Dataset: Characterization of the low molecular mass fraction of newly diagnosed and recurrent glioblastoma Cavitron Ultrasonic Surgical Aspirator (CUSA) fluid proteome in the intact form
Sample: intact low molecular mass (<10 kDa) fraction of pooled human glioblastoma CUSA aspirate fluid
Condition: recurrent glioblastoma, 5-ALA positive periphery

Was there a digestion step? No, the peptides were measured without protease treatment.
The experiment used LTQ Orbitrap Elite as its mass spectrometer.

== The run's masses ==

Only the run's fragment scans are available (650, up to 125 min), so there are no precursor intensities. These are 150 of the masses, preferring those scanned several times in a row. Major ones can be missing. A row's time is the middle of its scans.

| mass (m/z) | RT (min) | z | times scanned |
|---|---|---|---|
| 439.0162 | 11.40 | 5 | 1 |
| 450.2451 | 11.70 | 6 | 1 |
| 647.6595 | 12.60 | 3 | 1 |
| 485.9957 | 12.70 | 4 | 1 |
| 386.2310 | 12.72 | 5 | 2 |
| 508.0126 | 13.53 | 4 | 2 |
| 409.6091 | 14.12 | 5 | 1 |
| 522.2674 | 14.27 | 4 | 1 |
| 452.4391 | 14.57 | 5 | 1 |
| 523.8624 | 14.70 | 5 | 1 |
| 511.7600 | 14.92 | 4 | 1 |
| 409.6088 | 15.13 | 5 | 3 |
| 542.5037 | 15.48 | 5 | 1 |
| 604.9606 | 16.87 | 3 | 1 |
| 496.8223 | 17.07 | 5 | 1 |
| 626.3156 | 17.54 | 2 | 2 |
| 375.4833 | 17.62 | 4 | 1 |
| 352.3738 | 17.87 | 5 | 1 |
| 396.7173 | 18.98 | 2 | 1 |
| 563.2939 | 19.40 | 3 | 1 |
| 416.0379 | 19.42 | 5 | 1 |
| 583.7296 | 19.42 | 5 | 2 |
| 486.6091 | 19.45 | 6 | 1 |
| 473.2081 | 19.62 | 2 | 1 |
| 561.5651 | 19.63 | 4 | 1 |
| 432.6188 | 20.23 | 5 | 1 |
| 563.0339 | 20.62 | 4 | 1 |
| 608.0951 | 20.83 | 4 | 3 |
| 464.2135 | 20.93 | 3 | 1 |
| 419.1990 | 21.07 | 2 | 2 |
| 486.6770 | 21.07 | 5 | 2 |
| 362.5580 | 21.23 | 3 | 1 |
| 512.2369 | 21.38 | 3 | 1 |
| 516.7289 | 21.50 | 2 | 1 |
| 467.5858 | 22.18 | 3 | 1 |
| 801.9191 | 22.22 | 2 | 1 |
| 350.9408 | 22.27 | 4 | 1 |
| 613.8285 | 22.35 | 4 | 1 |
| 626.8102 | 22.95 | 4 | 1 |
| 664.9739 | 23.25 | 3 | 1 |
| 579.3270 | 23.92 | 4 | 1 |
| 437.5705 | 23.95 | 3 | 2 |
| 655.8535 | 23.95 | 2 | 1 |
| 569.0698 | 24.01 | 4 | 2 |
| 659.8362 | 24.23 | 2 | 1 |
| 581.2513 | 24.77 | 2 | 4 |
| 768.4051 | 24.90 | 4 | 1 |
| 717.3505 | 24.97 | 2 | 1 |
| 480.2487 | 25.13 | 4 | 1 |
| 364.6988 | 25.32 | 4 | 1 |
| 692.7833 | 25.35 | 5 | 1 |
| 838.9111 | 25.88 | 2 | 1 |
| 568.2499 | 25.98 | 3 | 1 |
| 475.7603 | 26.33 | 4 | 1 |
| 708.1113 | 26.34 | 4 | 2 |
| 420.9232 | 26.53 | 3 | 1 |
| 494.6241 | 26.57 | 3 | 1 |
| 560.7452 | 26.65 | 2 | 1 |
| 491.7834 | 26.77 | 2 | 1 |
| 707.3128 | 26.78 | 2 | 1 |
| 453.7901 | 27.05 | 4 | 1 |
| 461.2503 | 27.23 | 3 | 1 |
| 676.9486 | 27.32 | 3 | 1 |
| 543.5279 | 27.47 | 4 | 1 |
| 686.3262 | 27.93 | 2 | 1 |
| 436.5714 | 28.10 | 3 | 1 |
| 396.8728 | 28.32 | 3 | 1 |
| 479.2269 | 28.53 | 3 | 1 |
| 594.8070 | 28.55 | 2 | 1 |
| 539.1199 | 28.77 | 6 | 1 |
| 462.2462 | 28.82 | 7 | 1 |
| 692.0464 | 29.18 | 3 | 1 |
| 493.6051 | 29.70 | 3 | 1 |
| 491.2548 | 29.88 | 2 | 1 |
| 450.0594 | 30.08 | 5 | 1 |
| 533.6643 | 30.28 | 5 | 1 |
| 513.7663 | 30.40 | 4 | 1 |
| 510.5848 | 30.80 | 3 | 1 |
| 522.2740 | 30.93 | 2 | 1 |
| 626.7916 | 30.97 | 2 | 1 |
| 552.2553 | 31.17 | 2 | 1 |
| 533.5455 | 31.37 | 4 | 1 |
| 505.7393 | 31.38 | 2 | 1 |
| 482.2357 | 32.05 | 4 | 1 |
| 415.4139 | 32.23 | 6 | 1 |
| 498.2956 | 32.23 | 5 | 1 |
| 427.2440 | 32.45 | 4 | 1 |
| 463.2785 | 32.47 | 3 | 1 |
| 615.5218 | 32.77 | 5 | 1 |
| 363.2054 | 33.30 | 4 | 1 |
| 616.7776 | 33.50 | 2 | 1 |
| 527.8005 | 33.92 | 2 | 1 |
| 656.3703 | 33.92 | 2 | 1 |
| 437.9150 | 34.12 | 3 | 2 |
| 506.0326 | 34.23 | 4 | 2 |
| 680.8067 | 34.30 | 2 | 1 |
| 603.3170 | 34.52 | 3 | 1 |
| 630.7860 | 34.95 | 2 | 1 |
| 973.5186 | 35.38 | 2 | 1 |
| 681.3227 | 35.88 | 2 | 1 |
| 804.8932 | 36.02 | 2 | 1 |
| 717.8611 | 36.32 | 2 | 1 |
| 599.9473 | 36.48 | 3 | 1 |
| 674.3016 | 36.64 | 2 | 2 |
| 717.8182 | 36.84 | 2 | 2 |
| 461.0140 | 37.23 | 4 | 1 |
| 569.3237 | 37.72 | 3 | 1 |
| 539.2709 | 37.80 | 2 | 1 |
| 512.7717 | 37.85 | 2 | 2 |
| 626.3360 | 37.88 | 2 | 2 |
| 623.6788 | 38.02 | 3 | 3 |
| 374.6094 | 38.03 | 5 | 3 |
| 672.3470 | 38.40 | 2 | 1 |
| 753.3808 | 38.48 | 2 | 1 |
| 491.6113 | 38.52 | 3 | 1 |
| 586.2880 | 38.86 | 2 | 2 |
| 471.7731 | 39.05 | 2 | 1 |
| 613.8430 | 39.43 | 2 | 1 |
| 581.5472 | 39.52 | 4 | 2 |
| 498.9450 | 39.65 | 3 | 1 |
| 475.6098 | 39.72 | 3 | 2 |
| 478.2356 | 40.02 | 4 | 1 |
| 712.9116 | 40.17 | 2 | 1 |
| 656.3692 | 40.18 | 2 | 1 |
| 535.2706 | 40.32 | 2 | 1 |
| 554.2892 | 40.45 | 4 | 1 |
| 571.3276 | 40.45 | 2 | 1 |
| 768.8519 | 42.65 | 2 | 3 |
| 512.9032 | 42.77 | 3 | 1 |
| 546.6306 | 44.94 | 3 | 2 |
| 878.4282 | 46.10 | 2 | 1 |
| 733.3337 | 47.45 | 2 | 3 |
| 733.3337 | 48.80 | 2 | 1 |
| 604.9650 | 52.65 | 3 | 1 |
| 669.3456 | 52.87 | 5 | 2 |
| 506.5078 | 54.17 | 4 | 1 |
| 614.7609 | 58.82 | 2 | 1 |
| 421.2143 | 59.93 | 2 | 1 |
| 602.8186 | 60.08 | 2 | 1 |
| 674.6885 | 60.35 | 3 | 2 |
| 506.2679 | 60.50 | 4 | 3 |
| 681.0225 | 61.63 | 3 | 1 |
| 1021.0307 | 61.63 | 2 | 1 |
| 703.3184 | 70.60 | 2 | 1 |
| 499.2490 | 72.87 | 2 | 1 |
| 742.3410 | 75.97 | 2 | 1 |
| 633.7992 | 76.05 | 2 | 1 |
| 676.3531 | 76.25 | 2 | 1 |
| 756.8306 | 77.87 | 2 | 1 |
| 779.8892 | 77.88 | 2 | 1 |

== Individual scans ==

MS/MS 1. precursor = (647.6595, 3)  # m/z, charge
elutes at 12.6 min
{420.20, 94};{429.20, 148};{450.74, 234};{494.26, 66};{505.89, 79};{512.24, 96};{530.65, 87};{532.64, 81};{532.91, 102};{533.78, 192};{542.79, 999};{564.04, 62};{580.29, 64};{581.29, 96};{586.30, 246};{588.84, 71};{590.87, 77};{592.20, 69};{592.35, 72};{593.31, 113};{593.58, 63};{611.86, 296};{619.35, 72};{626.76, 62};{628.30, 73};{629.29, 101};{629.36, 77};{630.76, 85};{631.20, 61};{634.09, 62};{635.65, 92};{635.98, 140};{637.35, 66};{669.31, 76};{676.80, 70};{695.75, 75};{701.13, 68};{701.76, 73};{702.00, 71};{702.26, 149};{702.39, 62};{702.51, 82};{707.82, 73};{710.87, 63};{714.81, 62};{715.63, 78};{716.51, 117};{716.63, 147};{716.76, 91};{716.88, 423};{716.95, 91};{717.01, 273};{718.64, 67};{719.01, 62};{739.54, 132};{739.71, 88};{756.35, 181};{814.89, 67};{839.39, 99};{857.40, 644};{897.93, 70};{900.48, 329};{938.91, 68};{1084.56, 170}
Peptide candidates:
  SPKAEDGATPSPSNETPKK (prob. 90%)
Peak annotations: b9-18^2+ at 420.20, b9^2+ at 429.20, y8^2+ at 450.74, y9^2+ at 494.26, b11-18^2+ at 512.24, y10-18^2+ at 533.78, y10^2+ at 542.79, y17^3+ at 586.30, y11^2+ at 593.31, b6 at 628.30, b8 at 756.35, y16^2+ at 814.89, b9-18 at 839.39, b9 at 857.40, b18^2+ at 897.93, y8 at 900.48, y10 at 1084.56

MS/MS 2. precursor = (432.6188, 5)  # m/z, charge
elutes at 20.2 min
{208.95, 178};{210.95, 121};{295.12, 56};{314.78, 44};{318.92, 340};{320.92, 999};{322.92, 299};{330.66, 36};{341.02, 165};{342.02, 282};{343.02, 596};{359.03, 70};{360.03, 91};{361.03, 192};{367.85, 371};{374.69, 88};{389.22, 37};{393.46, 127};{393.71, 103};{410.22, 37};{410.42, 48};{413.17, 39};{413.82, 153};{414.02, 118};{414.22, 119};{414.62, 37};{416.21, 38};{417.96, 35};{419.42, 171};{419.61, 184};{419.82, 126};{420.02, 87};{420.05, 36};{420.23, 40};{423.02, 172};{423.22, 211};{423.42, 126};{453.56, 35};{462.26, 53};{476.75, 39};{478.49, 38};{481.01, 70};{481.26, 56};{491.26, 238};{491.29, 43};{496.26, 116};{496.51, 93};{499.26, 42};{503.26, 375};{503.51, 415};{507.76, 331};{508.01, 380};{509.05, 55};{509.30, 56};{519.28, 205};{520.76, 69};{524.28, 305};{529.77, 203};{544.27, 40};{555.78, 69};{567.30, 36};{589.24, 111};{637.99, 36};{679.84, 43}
Peptide candidates:
  MRDGEVIKESKQEHKDVM (prob. 90%)
Peak annotations: b5^2+ at 295.12, y9^3+ at 367.85, y11^3+ at 453.56, y12^3+ at 491.26, y8^2+ at 507.76, b9-18^2+ at 520.76, y13^3+ at 524.28, b9^2+ at 529.77, y14^3+ at 567.30, b5 at 589.24, y11^2+ at 679.84

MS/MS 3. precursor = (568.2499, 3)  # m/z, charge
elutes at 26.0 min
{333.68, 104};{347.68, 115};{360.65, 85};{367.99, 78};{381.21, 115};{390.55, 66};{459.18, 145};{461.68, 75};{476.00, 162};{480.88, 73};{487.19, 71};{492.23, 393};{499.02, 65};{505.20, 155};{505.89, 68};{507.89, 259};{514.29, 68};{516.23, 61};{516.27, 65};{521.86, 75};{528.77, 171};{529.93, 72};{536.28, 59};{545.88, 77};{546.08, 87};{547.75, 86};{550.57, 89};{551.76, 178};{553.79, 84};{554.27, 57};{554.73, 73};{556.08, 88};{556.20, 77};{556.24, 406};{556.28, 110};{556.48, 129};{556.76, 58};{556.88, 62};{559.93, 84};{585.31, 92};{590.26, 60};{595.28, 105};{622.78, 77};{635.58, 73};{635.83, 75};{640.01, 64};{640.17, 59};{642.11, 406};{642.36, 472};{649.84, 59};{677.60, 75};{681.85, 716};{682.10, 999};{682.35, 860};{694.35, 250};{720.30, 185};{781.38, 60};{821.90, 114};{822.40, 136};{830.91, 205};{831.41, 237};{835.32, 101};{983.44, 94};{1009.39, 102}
Peptide candidates:
  TEHQVVSSDFNSDTH (prob. 90%)
Peak annotations: b6^2+ at 347.68, y6^2+ at 360.65, y4 at 459.18, y8^2+ at 461.68, b9^2+ at 492.23, y9^2+ at 505.20, y10^2+ at 554.73, y5-17 at 556.20, b10-18^2+ at 556.76, b5 at 595.28, b11^2+ at 622.78, b6 at 694.35, y6 at 720.30, b7 at 781.38, y7 at 835.32, b9 at 983.44, y9 at 1009.39

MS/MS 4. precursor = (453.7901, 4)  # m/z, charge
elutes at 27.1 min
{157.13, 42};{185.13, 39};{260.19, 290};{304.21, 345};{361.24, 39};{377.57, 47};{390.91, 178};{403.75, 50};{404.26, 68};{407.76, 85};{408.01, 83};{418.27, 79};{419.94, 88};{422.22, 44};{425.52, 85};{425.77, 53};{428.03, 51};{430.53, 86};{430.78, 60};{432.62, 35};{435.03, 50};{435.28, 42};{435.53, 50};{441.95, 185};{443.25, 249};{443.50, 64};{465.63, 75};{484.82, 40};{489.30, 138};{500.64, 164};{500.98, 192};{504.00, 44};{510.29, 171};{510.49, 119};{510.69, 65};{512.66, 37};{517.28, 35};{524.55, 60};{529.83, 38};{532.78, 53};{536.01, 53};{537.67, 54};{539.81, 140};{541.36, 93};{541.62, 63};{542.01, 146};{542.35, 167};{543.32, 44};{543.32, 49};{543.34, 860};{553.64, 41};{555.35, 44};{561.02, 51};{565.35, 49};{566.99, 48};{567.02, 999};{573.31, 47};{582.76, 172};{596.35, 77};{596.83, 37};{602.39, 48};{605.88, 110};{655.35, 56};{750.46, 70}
Peptide candidates:
  IAKLEKAKAKELATKLG (prob. 99%)
Peak annotations: a2 at 157.13, b2 at 185.13, b10^3+ at 361.24, b11^3+ at 404.26, y15^4+ at 407.76, y15^4+ isotope at 408.01, y4 at 418.27, y12^3+ at 419.94, y16^4+ at 425.52, y16^4+ isotope at 425.77, b12^3+ at 441.95, b13^3+ at 465.63, y5 at 489.30, y14^3+ at 500.64, y14^3+ isotope at 500.98, y10^2+ at 529.83, b10^2+ at 541.36, b15^3+ at 542.01, b15^3+ isotope at 542.35, y15^3+ at 543.34, b5 at 555.35, y11^2+ at 565.35, y16^3+ at 567.02, y6 at 602.39, b11^2+ at 605.88, y14^2+ at 750.46

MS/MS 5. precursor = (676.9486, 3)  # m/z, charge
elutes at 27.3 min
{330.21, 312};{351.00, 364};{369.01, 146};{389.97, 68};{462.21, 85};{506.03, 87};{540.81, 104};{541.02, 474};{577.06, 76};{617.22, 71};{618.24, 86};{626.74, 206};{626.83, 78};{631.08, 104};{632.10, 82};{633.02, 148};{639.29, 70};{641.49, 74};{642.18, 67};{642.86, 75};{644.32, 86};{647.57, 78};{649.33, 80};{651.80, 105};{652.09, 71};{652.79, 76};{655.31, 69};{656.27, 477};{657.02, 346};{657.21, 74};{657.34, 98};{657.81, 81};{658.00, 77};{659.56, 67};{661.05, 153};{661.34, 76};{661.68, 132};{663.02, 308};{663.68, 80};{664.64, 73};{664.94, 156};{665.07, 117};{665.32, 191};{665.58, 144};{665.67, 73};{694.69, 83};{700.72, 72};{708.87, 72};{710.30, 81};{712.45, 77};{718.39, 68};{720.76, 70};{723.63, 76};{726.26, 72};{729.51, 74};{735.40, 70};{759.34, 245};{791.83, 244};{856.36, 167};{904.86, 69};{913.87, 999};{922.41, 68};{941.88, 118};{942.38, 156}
Peptide candidates:
  TTDEYDGHSTYPSHQYQ (prob. 99%)
Peak annotations: b11-18^2+ at 626.74, y11^2+ at 652.79, y12^2+ at 710.30, y6 at 759.34, y13^2+ at 791.83, y14^2+ at 856.36, y15-18^2+ at 904.86, y15^2+ at 913.87, y7 at 922.41, b16^2+ at 941.88, b16^2+ isotope at 942.38

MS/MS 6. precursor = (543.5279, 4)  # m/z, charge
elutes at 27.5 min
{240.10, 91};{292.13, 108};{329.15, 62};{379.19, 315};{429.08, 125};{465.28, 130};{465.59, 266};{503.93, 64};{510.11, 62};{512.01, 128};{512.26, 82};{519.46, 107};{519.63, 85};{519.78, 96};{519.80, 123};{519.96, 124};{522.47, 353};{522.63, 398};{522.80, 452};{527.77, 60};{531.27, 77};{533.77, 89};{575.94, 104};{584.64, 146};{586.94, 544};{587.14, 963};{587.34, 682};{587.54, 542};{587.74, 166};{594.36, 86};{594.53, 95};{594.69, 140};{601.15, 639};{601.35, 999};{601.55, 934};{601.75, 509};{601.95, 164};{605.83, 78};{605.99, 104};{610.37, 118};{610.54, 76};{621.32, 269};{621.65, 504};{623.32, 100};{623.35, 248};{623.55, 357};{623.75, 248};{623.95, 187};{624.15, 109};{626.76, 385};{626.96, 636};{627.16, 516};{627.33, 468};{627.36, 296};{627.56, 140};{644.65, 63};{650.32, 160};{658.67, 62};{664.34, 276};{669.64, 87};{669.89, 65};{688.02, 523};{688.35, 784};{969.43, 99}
Peptide candidates:
  YQQLEDDKLSQKSSSSKLS (prob. 90%)
Peak annotations: b2 at 292.13, y13^3+ at 465.59, y14^3+ at 503.93, y10^2+ at 519.78, y16^3+ at 584.64, y17^3+ at 627.33

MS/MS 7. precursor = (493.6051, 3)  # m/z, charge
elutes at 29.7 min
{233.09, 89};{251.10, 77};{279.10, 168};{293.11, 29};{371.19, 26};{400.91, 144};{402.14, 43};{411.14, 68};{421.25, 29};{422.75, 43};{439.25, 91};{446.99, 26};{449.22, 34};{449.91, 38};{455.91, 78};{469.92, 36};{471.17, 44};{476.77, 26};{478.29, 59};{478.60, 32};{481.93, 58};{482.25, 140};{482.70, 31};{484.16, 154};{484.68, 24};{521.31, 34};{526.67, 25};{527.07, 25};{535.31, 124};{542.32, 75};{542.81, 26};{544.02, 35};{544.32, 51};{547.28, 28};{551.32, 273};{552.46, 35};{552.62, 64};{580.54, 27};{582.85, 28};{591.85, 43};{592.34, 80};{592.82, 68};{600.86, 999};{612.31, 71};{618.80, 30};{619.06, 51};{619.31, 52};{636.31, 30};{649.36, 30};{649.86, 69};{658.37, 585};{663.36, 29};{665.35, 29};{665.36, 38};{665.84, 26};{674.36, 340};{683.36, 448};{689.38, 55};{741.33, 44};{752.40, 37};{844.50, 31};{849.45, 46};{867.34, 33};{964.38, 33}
Peptide candidates:
  YDVEKNNSRIKL (prob. 90%)
Peak annotations: a2 at 251.10, b2 at 279.10, y10^3+ at 400.91, y7^2+ at 422.75, y11^3+ at 439.25, y8-17^2+ at 478.29, y9-18^2+ at 542.32, y9-17^2+ at 542.81, y9^2+ at 551.32, y10-18^2+ at 591.85, y10-17^2+ at 592.34, y10^2+ at 600.86, y11-18^2+ at 649.36, y11-17^2+ at 649.86, y11^2+ at 658.37, b11-18^2+ at 665.35, b11-17^2+ at 665.84, b11^2+ at 674.36, y7 at 844.50

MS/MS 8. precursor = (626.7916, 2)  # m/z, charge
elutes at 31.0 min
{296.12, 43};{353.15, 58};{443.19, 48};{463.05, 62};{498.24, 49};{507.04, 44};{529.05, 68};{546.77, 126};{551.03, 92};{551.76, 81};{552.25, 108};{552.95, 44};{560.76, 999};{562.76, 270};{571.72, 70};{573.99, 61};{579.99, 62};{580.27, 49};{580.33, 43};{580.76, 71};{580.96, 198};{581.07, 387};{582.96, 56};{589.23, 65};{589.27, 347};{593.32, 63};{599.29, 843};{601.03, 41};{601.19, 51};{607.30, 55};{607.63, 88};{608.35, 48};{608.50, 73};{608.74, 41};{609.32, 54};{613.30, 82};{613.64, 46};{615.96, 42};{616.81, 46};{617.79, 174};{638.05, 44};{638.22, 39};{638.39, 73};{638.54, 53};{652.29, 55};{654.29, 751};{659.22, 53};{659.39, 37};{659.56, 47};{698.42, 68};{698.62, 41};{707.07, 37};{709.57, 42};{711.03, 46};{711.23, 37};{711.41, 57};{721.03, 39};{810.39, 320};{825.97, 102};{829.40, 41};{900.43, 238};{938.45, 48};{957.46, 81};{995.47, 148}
Peptide candidates:
  GAEGQRPGFGYGG (prob. 99%)
Peak annotations: y3 at 296.12, y4 at 353.15, b5 at 443.19, y10^2+ at 498.24, b11-18^2+ at 551.76, b11-17^2+ at 552.25, b11^2+ at 560.76, y11^2+ at 562.76, b12-18^2+ at 580.27, b12-17^2+ at 580.76, b12^2+ at 589.27, b6 at 599.29, precursor-18^2+ at 617.79, y7 at 654.29, y8 at 810.39, b9 at 900.43, y9 at 938.45, b10 at 957.46, y10 at 995.47

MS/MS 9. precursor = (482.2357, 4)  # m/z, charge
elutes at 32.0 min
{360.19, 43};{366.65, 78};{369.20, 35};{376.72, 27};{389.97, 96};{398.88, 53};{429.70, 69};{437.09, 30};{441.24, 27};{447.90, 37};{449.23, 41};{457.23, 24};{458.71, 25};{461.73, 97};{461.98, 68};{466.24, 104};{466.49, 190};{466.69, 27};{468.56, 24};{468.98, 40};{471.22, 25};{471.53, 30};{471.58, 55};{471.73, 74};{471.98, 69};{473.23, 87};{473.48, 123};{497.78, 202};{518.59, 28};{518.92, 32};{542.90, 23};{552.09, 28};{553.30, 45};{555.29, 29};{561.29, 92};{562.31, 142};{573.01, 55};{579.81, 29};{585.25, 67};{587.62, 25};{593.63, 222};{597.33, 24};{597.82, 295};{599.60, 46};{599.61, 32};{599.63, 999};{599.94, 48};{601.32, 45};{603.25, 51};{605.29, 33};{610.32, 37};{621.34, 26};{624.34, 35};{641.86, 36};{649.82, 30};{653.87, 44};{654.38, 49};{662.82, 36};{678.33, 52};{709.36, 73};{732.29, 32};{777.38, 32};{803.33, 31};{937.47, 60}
Peptide candidates:
  [Acetyl]-SDKPDM[Oxidation]AEIEKFDKSK (prob. 99%)
Peak annotations: b6^2+ at 366.65, y6^2+ at 376.72, y10^3+ at 398.88, y7^2+ at 441.24, y11^3+ at 447.90, precursor-64^4+ at 466.24, precursor-64^4+ isotope at 466.49, b8^2+ at 466.69, y8^2+ at 497.78, y13^3+ at 518.59, y13^3+ isotope at 518.92, y9-18^2+ at 553.30, y14^3+ at 561.29, y9^2+ at 562.31, b5 at 585.25, y10^2+ at 597.82, y15^3+ at 599.63, y5 at 624.34, b6 at 732.29, y13^2+ at 777.38, b7 at 803.33

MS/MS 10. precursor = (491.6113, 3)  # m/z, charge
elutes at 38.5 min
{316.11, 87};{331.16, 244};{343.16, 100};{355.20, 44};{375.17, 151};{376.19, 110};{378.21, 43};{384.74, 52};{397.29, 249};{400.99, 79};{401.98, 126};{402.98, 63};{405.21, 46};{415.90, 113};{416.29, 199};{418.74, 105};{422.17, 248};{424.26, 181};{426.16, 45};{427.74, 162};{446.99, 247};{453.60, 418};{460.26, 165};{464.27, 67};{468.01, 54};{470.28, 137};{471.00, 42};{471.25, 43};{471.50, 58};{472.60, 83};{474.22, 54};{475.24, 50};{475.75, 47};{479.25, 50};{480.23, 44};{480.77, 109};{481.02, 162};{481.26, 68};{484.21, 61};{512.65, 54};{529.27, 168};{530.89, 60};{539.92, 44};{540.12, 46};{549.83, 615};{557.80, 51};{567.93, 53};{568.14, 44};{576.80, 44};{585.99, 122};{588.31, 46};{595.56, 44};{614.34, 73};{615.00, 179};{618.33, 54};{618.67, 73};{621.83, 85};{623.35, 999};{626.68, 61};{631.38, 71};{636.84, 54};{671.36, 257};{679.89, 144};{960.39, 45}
Peptide candidates:
  GGIM[Oxidation]LPEKSQGKVL (prob. 99%)
Peak annotations: int PEK at 355.20, b4 at 375.17, y11^3+ at 415.90, y4 at 416.29, b5-64 at 424.26, y12^3+ at 453.60, precursor-64^3+ at 470.28, y13^3+ at 472.60, b10^2+ at 529.27, y10^2+ at 549.83, b12^2+ at 621.83, y11^2+ at 623.35, y6 at 631.38, b13^2+ at 671.36, y12^2+ at 679.89

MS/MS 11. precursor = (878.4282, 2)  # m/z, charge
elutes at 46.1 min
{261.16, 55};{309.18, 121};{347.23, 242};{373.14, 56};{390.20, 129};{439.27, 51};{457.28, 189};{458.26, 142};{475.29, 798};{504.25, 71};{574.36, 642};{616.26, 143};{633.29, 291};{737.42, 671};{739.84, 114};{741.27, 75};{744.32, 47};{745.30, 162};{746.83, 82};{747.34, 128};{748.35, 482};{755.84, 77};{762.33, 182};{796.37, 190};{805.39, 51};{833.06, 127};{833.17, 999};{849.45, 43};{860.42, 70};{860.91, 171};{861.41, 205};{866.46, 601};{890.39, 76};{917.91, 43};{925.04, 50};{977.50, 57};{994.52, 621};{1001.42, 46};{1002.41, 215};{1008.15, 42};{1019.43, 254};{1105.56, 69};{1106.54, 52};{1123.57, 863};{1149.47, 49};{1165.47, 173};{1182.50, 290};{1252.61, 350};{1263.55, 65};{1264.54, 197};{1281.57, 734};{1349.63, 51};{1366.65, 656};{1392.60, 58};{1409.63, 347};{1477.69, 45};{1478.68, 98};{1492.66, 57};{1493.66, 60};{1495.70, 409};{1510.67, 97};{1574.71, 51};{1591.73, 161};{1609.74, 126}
Peptide candidates:
  FIENEEQEYVQTVK (prob. 99%)
Peak annotations: b2 at 261.16, y3 at 347.23, int ENE at 373.14, b3 at 390.20, y4-18 at 457.28, y4-17 at 458.26, y4 at 475.29, b4 at 504.25, y5 at 574.36, b5-17 at 616.26, b5 at 633.29, y6 at 737.42, y12-17^2+ at 739.84, b6-18 at 744.32, b6-17 at 745.30, y12^2+ at 748.35, b6 at 762.33, y7 at 866.46, b7 at 890.39, y8-17 at 977.50, y8 at 994.52, b8-18 at 1001.42, b8-17 at 1002.41, b8 at 1019.43, y9-18 at 1105.56, y9-17 at 1106.54, y9 at 1123.57, b9-17 at 1165.47, b9 at 1182.50, y10 at 1252.61, b10-18 at 1263.55, b10-17 at 1264.54, b10 at 1281.57, y11-17 at 1349.63, y11 at 1366.65, b11-17 at 1392.60, b11 at 1409.63, y12-18 at 1477.69, b12-18 at 1492.66, b12-18 isotope at 1493.66, y12 at 1495.70, b12 at 1510.67, b13-18 at 1591.73, b13 at 1609.74

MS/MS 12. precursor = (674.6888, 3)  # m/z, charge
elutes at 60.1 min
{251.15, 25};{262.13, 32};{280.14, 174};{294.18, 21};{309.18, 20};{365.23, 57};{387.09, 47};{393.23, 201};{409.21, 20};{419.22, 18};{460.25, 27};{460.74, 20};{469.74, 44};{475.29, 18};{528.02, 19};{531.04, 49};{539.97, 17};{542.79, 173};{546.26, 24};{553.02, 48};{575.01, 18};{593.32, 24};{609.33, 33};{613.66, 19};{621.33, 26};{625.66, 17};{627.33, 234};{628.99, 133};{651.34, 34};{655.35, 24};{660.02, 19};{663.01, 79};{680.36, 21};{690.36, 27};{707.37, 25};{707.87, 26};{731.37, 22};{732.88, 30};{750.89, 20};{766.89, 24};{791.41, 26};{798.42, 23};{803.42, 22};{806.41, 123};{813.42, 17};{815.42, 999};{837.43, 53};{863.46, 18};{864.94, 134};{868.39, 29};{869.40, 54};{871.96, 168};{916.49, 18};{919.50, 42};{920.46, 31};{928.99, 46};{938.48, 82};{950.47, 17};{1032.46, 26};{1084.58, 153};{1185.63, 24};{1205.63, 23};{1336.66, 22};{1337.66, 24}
Peptide candidates:
  AAHLPAEFTPAVHASLDKF (prob. 99%)
Peak annotations: int HL at 251.15, b3-18 at 262.13, b3 at 280.14, y2 at 294.18, a4 at 365.23, b4 at 393.23, b8^2+ at 419.22, b9-18^2+ at 460.74, b9^2+ at 469.74, y10^2+ at 542.79, int PAEFT at 546.26, y11^2+ at 593.32, y5 at 609.33, y17^3+ at 627.33, y6 at 680.36, b7 at 690.36, b14^2+ at 707.37, b14^2+ isotope at 707.87, y13^2+ at 731.37, b15^2+ at 750.89, y14^2+ at 766.89, b16-18^2+ at 798.42, y15-18^2+ at 806.41, y15^2+ at 815.42, b8 at 837.43, b17^2+ at 864.94, y16^2+ at 871.96, y8 at 916.49, b9-18 at 920.46, b18^2+ at 928.99, b9 at 938.48, y10 at 1084.58, y11 at 1185.63, b12 at 1205.63

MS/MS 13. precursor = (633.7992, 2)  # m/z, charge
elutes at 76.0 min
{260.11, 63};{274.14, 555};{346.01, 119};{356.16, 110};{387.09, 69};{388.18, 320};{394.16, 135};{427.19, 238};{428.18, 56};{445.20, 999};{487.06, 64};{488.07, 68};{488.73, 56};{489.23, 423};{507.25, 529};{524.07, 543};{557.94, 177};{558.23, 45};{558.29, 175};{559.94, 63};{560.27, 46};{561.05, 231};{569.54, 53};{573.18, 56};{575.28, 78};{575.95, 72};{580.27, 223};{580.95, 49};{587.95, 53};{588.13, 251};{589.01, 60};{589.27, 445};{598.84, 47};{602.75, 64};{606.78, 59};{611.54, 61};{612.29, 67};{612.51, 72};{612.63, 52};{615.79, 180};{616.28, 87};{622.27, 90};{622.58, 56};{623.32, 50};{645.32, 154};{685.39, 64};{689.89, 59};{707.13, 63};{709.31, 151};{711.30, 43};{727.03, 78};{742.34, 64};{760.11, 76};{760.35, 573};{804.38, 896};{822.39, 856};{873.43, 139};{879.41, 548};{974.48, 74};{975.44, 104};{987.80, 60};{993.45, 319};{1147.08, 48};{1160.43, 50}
Peptide candidates:
  [Acetyl]-SYTLDSLGNPSA (prob. 99%)
Peak annotations: y3 at 274.14, int GNPS at 356.16, y4 at 388.18, b3 at 394.16, y5-18 at 427.19, y5-17 at 428.18, y5 at 445.20, b4-18 at 489.23, b4 at 507.25, y6 at 558.29, b5 at 622.27, y7 at 645.32, b6 at 709.31, y8-18 at 742.34, y8 at 760.35, b7-18 at 804.38, b7 at 822.39, y9 at 873.43, b8 at 879.41, y10 at 974.48, b9-18 at 975.44, b9 at 993.45

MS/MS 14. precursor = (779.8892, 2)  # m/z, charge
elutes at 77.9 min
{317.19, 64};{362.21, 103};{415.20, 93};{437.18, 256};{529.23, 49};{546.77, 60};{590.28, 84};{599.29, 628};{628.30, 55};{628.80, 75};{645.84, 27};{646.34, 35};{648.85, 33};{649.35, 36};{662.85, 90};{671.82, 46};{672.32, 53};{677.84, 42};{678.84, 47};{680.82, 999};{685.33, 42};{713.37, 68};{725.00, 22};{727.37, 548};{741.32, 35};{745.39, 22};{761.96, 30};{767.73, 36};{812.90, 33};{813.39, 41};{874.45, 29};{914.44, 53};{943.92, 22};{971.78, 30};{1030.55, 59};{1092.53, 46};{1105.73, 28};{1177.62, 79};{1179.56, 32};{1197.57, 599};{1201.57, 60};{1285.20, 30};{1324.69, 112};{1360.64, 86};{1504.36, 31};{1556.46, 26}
Peptide candidates:
  VVYPWTQRFFES (prob. 99%)
Peak annotations: b3 at 362.21, y4 at 529.23, y9-18^2+ at 590.28, y9^2+ at 599.29, b10^2+ at 662.85, y10-18^2+ at 671.82, y10-18^2+ isotope at 672.32, y10^2+ at 680.82, y5 at 685.33, b11^2+ at 727.37, y6 at 813.39, b7 at 874.45, y7 at 914.44, b8 at 1030.55, b9 at 1177.62, y9-18 at 1179.56, y9 at 1197.57, b10 at 1324.69, y10 at 1360.64

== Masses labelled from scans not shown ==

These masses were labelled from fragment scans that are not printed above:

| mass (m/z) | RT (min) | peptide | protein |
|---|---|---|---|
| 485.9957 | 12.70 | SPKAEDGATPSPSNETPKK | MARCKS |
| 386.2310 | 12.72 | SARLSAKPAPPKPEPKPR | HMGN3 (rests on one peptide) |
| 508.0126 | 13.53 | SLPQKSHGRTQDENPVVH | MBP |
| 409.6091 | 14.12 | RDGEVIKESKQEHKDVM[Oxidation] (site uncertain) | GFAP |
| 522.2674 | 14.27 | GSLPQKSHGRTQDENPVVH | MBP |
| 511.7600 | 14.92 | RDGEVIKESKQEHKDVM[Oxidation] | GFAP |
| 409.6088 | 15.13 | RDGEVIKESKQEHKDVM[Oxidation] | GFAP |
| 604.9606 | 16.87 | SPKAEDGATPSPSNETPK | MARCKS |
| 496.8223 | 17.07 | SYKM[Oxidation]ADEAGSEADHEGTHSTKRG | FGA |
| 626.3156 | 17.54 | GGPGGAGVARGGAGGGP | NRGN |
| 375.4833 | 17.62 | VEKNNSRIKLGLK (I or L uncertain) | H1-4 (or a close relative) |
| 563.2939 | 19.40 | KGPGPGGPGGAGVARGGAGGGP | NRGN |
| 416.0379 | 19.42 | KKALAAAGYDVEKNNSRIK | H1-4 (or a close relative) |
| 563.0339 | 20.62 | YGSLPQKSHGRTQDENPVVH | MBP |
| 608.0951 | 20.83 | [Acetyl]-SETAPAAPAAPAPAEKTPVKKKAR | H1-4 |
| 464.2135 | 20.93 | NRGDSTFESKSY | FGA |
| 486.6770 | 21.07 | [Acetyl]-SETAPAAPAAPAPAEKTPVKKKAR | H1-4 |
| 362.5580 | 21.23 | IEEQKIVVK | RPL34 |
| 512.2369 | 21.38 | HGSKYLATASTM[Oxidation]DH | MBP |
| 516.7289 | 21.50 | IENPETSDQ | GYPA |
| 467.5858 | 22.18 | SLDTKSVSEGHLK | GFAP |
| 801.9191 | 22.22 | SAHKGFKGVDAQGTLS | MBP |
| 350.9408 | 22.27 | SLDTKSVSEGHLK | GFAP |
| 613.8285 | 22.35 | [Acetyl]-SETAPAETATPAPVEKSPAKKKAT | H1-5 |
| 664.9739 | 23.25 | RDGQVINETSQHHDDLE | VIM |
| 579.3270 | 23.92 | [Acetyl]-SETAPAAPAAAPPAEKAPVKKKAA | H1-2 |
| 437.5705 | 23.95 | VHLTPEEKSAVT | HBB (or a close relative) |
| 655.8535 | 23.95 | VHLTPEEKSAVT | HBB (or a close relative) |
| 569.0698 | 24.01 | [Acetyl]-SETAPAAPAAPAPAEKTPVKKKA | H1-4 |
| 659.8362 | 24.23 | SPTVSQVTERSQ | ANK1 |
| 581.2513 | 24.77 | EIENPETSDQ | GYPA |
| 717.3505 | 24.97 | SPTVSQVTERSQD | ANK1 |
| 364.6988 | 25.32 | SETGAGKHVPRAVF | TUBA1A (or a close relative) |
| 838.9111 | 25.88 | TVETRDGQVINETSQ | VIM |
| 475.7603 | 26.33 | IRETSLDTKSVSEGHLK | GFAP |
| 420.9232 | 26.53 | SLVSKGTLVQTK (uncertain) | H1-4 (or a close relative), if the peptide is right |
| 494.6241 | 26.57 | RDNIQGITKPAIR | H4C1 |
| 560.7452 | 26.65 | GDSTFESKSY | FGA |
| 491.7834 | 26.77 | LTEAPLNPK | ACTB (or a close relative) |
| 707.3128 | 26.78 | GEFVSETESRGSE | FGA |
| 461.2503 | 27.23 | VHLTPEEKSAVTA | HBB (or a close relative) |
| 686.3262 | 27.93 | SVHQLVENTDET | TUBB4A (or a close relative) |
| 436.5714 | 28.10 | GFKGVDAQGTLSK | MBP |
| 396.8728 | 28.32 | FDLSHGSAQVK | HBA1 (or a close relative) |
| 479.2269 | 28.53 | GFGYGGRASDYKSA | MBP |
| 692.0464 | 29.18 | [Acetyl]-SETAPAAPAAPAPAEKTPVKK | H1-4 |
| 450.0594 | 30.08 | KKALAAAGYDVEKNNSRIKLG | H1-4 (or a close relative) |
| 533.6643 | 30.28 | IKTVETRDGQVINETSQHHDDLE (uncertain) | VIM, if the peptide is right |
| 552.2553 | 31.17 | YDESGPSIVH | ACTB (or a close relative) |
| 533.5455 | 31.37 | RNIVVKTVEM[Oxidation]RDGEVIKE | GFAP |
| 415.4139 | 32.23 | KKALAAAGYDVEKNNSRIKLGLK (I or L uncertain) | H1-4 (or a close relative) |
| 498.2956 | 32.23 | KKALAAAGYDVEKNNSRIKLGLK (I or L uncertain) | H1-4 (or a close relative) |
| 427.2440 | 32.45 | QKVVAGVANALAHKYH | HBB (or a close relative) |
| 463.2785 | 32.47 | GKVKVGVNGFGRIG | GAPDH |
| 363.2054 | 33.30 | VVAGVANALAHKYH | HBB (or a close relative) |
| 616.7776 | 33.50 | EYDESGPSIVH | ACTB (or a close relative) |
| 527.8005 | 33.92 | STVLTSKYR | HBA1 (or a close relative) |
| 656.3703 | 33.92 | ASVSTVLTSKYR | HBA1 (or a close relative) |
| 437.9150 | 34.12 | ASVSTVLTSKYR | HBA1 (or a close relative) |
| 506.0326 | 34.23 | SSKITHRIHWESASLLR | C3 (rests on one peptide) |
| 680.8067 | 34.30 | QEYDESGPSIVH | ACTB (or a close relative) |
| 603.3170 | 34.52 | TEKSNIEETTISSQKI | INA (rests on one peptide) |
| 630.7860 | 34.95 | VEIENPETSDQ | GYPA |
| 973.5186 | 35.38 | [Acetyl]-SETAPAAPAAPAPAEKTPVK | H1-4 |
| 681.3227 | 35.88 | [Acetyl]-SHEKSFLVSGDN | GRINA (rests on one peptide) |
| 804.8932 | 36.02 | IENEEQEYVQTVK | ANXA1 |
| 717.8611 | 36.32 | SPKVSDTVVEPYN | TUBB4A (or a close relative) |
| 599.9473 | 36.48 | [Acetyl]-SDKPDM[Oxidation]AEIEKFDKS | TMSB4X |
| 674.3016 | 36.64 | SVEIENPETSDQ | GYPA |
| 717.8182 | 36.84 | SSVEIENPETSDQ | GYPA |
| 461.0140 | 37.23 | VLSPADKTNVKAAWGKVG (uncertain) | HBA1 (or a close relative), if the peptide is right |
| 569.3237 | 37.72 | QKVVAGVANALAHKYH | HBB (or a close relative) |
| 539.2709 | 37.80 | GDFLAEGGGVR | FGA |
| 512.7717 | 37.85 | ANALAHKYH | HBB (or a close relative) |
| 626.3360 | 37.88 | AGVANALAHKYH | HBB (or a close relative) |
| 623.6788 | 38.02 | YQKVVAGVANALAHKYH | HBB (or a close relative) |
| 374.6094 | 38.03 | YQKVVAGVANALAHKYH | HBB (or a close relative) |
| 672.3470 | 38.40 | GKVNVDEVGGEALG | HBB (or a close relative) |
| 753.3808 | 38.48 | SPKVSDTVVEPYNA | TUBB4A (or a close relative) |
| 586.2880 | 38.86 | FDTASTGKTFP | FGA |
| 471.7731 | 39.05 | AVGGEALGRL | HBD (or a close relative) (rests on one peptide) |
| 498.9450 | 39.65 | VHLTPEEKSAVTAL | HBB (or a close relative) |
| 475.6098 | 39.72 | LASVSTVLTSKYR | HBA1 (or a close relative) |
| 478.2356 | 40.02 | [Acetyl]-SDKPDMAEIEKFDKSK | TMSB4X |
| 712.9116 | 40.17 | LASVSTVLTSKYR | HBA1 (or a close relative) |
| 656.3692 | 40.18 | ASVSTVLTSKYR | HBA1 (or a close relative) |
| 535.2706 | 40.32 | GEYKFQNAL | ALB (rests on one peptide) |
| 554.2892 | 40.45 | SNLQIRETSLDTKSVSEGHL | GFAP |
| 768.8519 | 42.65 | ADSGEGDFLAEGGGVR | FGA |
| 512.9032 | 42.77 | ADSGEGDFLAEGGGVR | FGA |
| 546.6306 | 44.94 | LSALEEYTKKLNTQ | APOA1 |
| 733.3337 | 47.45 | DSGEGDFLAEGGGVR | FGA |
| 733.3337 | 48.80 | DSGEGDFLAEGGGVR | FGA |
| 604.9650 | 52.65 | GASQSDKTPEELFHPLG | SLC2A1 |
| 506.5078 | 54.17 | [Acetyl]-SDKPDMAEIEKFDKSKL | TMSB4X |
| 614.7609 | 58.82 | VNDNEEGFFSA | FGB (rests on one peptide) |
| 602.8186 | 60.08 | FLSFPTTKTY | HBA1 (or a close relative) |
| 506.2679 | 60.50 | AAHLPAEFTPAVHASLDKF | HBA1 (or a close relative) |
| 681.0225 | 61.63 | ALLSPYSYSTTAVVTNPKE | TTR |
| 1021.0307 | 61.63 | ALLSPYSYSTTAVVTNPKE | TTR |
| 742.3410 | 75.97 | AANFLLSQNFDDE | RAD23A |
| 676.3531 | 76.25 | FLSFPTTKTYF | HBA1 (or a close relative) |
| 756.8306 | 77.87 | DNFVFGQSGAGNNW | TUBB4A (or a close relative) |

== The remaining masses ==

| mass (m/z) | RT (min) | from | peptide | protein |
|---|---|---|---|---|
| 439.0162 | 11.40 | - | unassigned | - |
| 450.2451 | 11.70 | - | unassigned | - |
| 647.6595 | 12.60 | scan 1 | SPKAEDGATPSPSNETPKK | MARCKS |
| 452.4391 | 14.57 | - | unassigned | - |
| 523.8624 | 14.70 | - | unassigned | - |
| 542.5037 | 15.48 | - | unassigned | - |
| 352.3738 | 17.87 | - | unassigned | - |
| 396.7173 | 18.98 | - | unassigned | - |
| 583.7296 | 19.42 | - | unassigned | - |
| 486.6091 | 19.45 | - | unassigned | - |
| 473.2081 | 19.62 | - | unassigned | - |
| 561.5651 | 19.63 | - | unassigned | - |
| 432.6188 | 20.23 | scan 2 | MRDGEVIKESKQEHKDVM | GFAP |
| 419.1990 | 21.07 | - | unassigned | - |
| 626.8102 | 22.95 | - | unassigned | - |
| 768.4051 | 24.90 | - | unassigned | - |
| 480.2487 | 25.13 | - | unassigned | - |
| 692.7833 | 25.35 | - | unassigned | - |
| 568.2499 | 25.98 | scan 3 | TEHQVVSSDFNSDTH | GAPDH |
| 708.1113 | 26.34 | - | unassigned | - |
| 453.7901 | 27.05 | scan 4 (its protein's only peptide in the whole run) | IAKLEKAKAKELATKLG | RPL7A (rests on one peptide) |
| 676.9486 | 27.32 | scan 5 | TTDEYDGHSTYPSHQYQ | BLVRB |
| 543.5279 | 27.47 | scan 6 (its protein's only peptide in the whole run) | YQQLEDDKLSQKSSSSKLS | EPB41L3 (rests on one peptide) |
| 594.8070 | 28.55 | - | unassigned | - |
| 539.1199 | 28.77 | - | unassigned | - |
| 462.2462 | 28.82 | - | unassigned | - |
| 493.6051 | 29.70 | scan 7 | YDVEKNNSRIKL | H1-4 (or a close relative) |
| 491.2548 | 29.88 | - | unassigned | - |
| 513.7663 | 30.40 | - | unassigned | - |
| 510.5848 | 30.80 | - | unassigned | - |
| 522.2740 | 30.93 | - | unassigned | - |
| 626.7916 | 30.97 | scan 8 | GAEGQRPGFGYGG | MBP |
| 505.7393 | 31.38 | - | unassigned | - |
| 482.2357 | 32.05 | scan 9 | [Acetyl]-SDKPDM[Oxidation]AEIEKFDKSK | TMSB4X |
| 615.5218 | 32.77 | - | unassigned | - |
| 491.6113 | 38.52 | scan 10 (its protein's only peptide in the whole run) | GGIM[Oxidation]LPEKSQGKVL | HSPE1 (rests on one peptide) |
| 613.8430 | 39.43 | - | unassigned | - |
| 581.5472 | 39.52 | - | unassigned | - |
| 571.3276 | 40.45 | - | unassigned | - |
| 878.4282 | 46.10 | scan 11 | FIENEEQEYVQTVK | ANXA1 |
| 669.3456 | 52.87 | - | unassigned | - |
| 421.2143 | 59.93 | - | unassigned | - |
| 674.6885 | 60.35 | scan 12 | AAHLPAEFTPAVHASLDKF | HBA1 (or a close relative) |
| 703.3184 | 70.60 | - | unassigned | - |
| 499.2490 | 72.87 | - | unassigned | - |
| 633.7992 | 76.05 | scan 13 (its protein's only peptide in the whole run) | [Acetyl]-SYTLDSLGNPSA | NEFM (rests on one peptide) |
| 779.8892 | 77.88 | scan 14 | VVYPWTQRFFES | HBB (or a close relative) |

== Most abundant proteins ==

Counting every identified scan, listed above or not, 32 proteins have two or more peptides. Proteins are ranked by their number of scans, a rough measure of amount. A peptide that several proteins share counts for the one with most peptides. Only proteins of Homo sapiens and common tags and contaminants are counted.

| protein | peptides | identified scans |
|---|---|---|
| Hemoglobin subunit beta (HBB, P68871) | 17 | 255 |
| Myelin basic protein (MBP, P02686) | 37 | 45 |
| Histone H1.4 (H1-4, P10412) | 29 | 41 |
| Hemoglobin subunit alpha (HBA1, P69905) | 22 | 35 |
| Fibrinogen alpha chain (FGA, P02671) | 16 | 24 |
| Glial fibrillary acidic protein (GFAP, P14136) | 11 | 24 |
| Thymosin beta-4 (TMSB4X, P62328) | 6 | 10 |
| Actin, cytoplasmic 1 (ACTB, P60709) | 9 | 9 |
| Glycophorin-A (GYPA, P02724) | 5 | 9 |
| Vimentin (VIM, P08670) | 6 | 8 |
| Tubulin beta-4A chain (TUBB4A, P04350) (or a close relative) | 7 | 7 |
| Tubulin alpha-1A chain (TUBA1A, Q71U36) (or a close relative) | 6 | 7 |
| Neurogranin (NRGN, Q92686) | 5 | 6 |
| Dihydropyrimidinase-related protein 2 (DPYSL2, Q16555) | 3 | 5 |
| Histone H1.5 (H1-5, P16401) | 4 | 4 |
| Flavin reductase (NADPH) (BLVRB, P30043) | 3 | 4 |
| Histone H1.2 (H1-2, P16403) | 3 | 4 |
| Non-histone chromosomal protein HMG-17 (HMGN2, P05204) | 2 | 4 |
| Histone H4 (H4C1, P62805) | 3 | 3 |
| Glyceraldehyde-3-phosphate dehydrogenase (GAPDH, P04406) | 3 | 3 |
| Myristoylated alanine-rich C-kinase substrate (MARCKS, P29966) | 2 | 3 |
| Transthyretin (TTR, P02766) | 2 | 3 |
| Apolipoprotein A-I (APOA1, P02647) | 2 | 3 |
| Histone H3.3 (H3-3A, P84243) (or a close relative) | 2 | 2 |
| High mobility group protein HMG-I/HMG-Y (HMGA1, P17096) | 2 | 2 |
| UV excision repair protein RAD23 homolog A (RAD23A, P54725) | 2 | 2 |
| Apolipoprotein C-III (APOC3, P02656) | 2 | 2 |
| Solute carrier family 2, facilitated glucose transporter member 1 (SLC2A1, P11166) | 2 | 2 |
| Ankyrin-1 (ANK1, P16157) | 2 | 2 |
| Annexin A1 (ANXA1, P04083) | 2 | 2 |
| Large ribosomal subunit protein eL34 (RPL34, P49207) | 2 | 2 |
| Hemoglobin subunit alpha (HBA, P01966, Bos taurus), a common contaminant | 2 | 2 |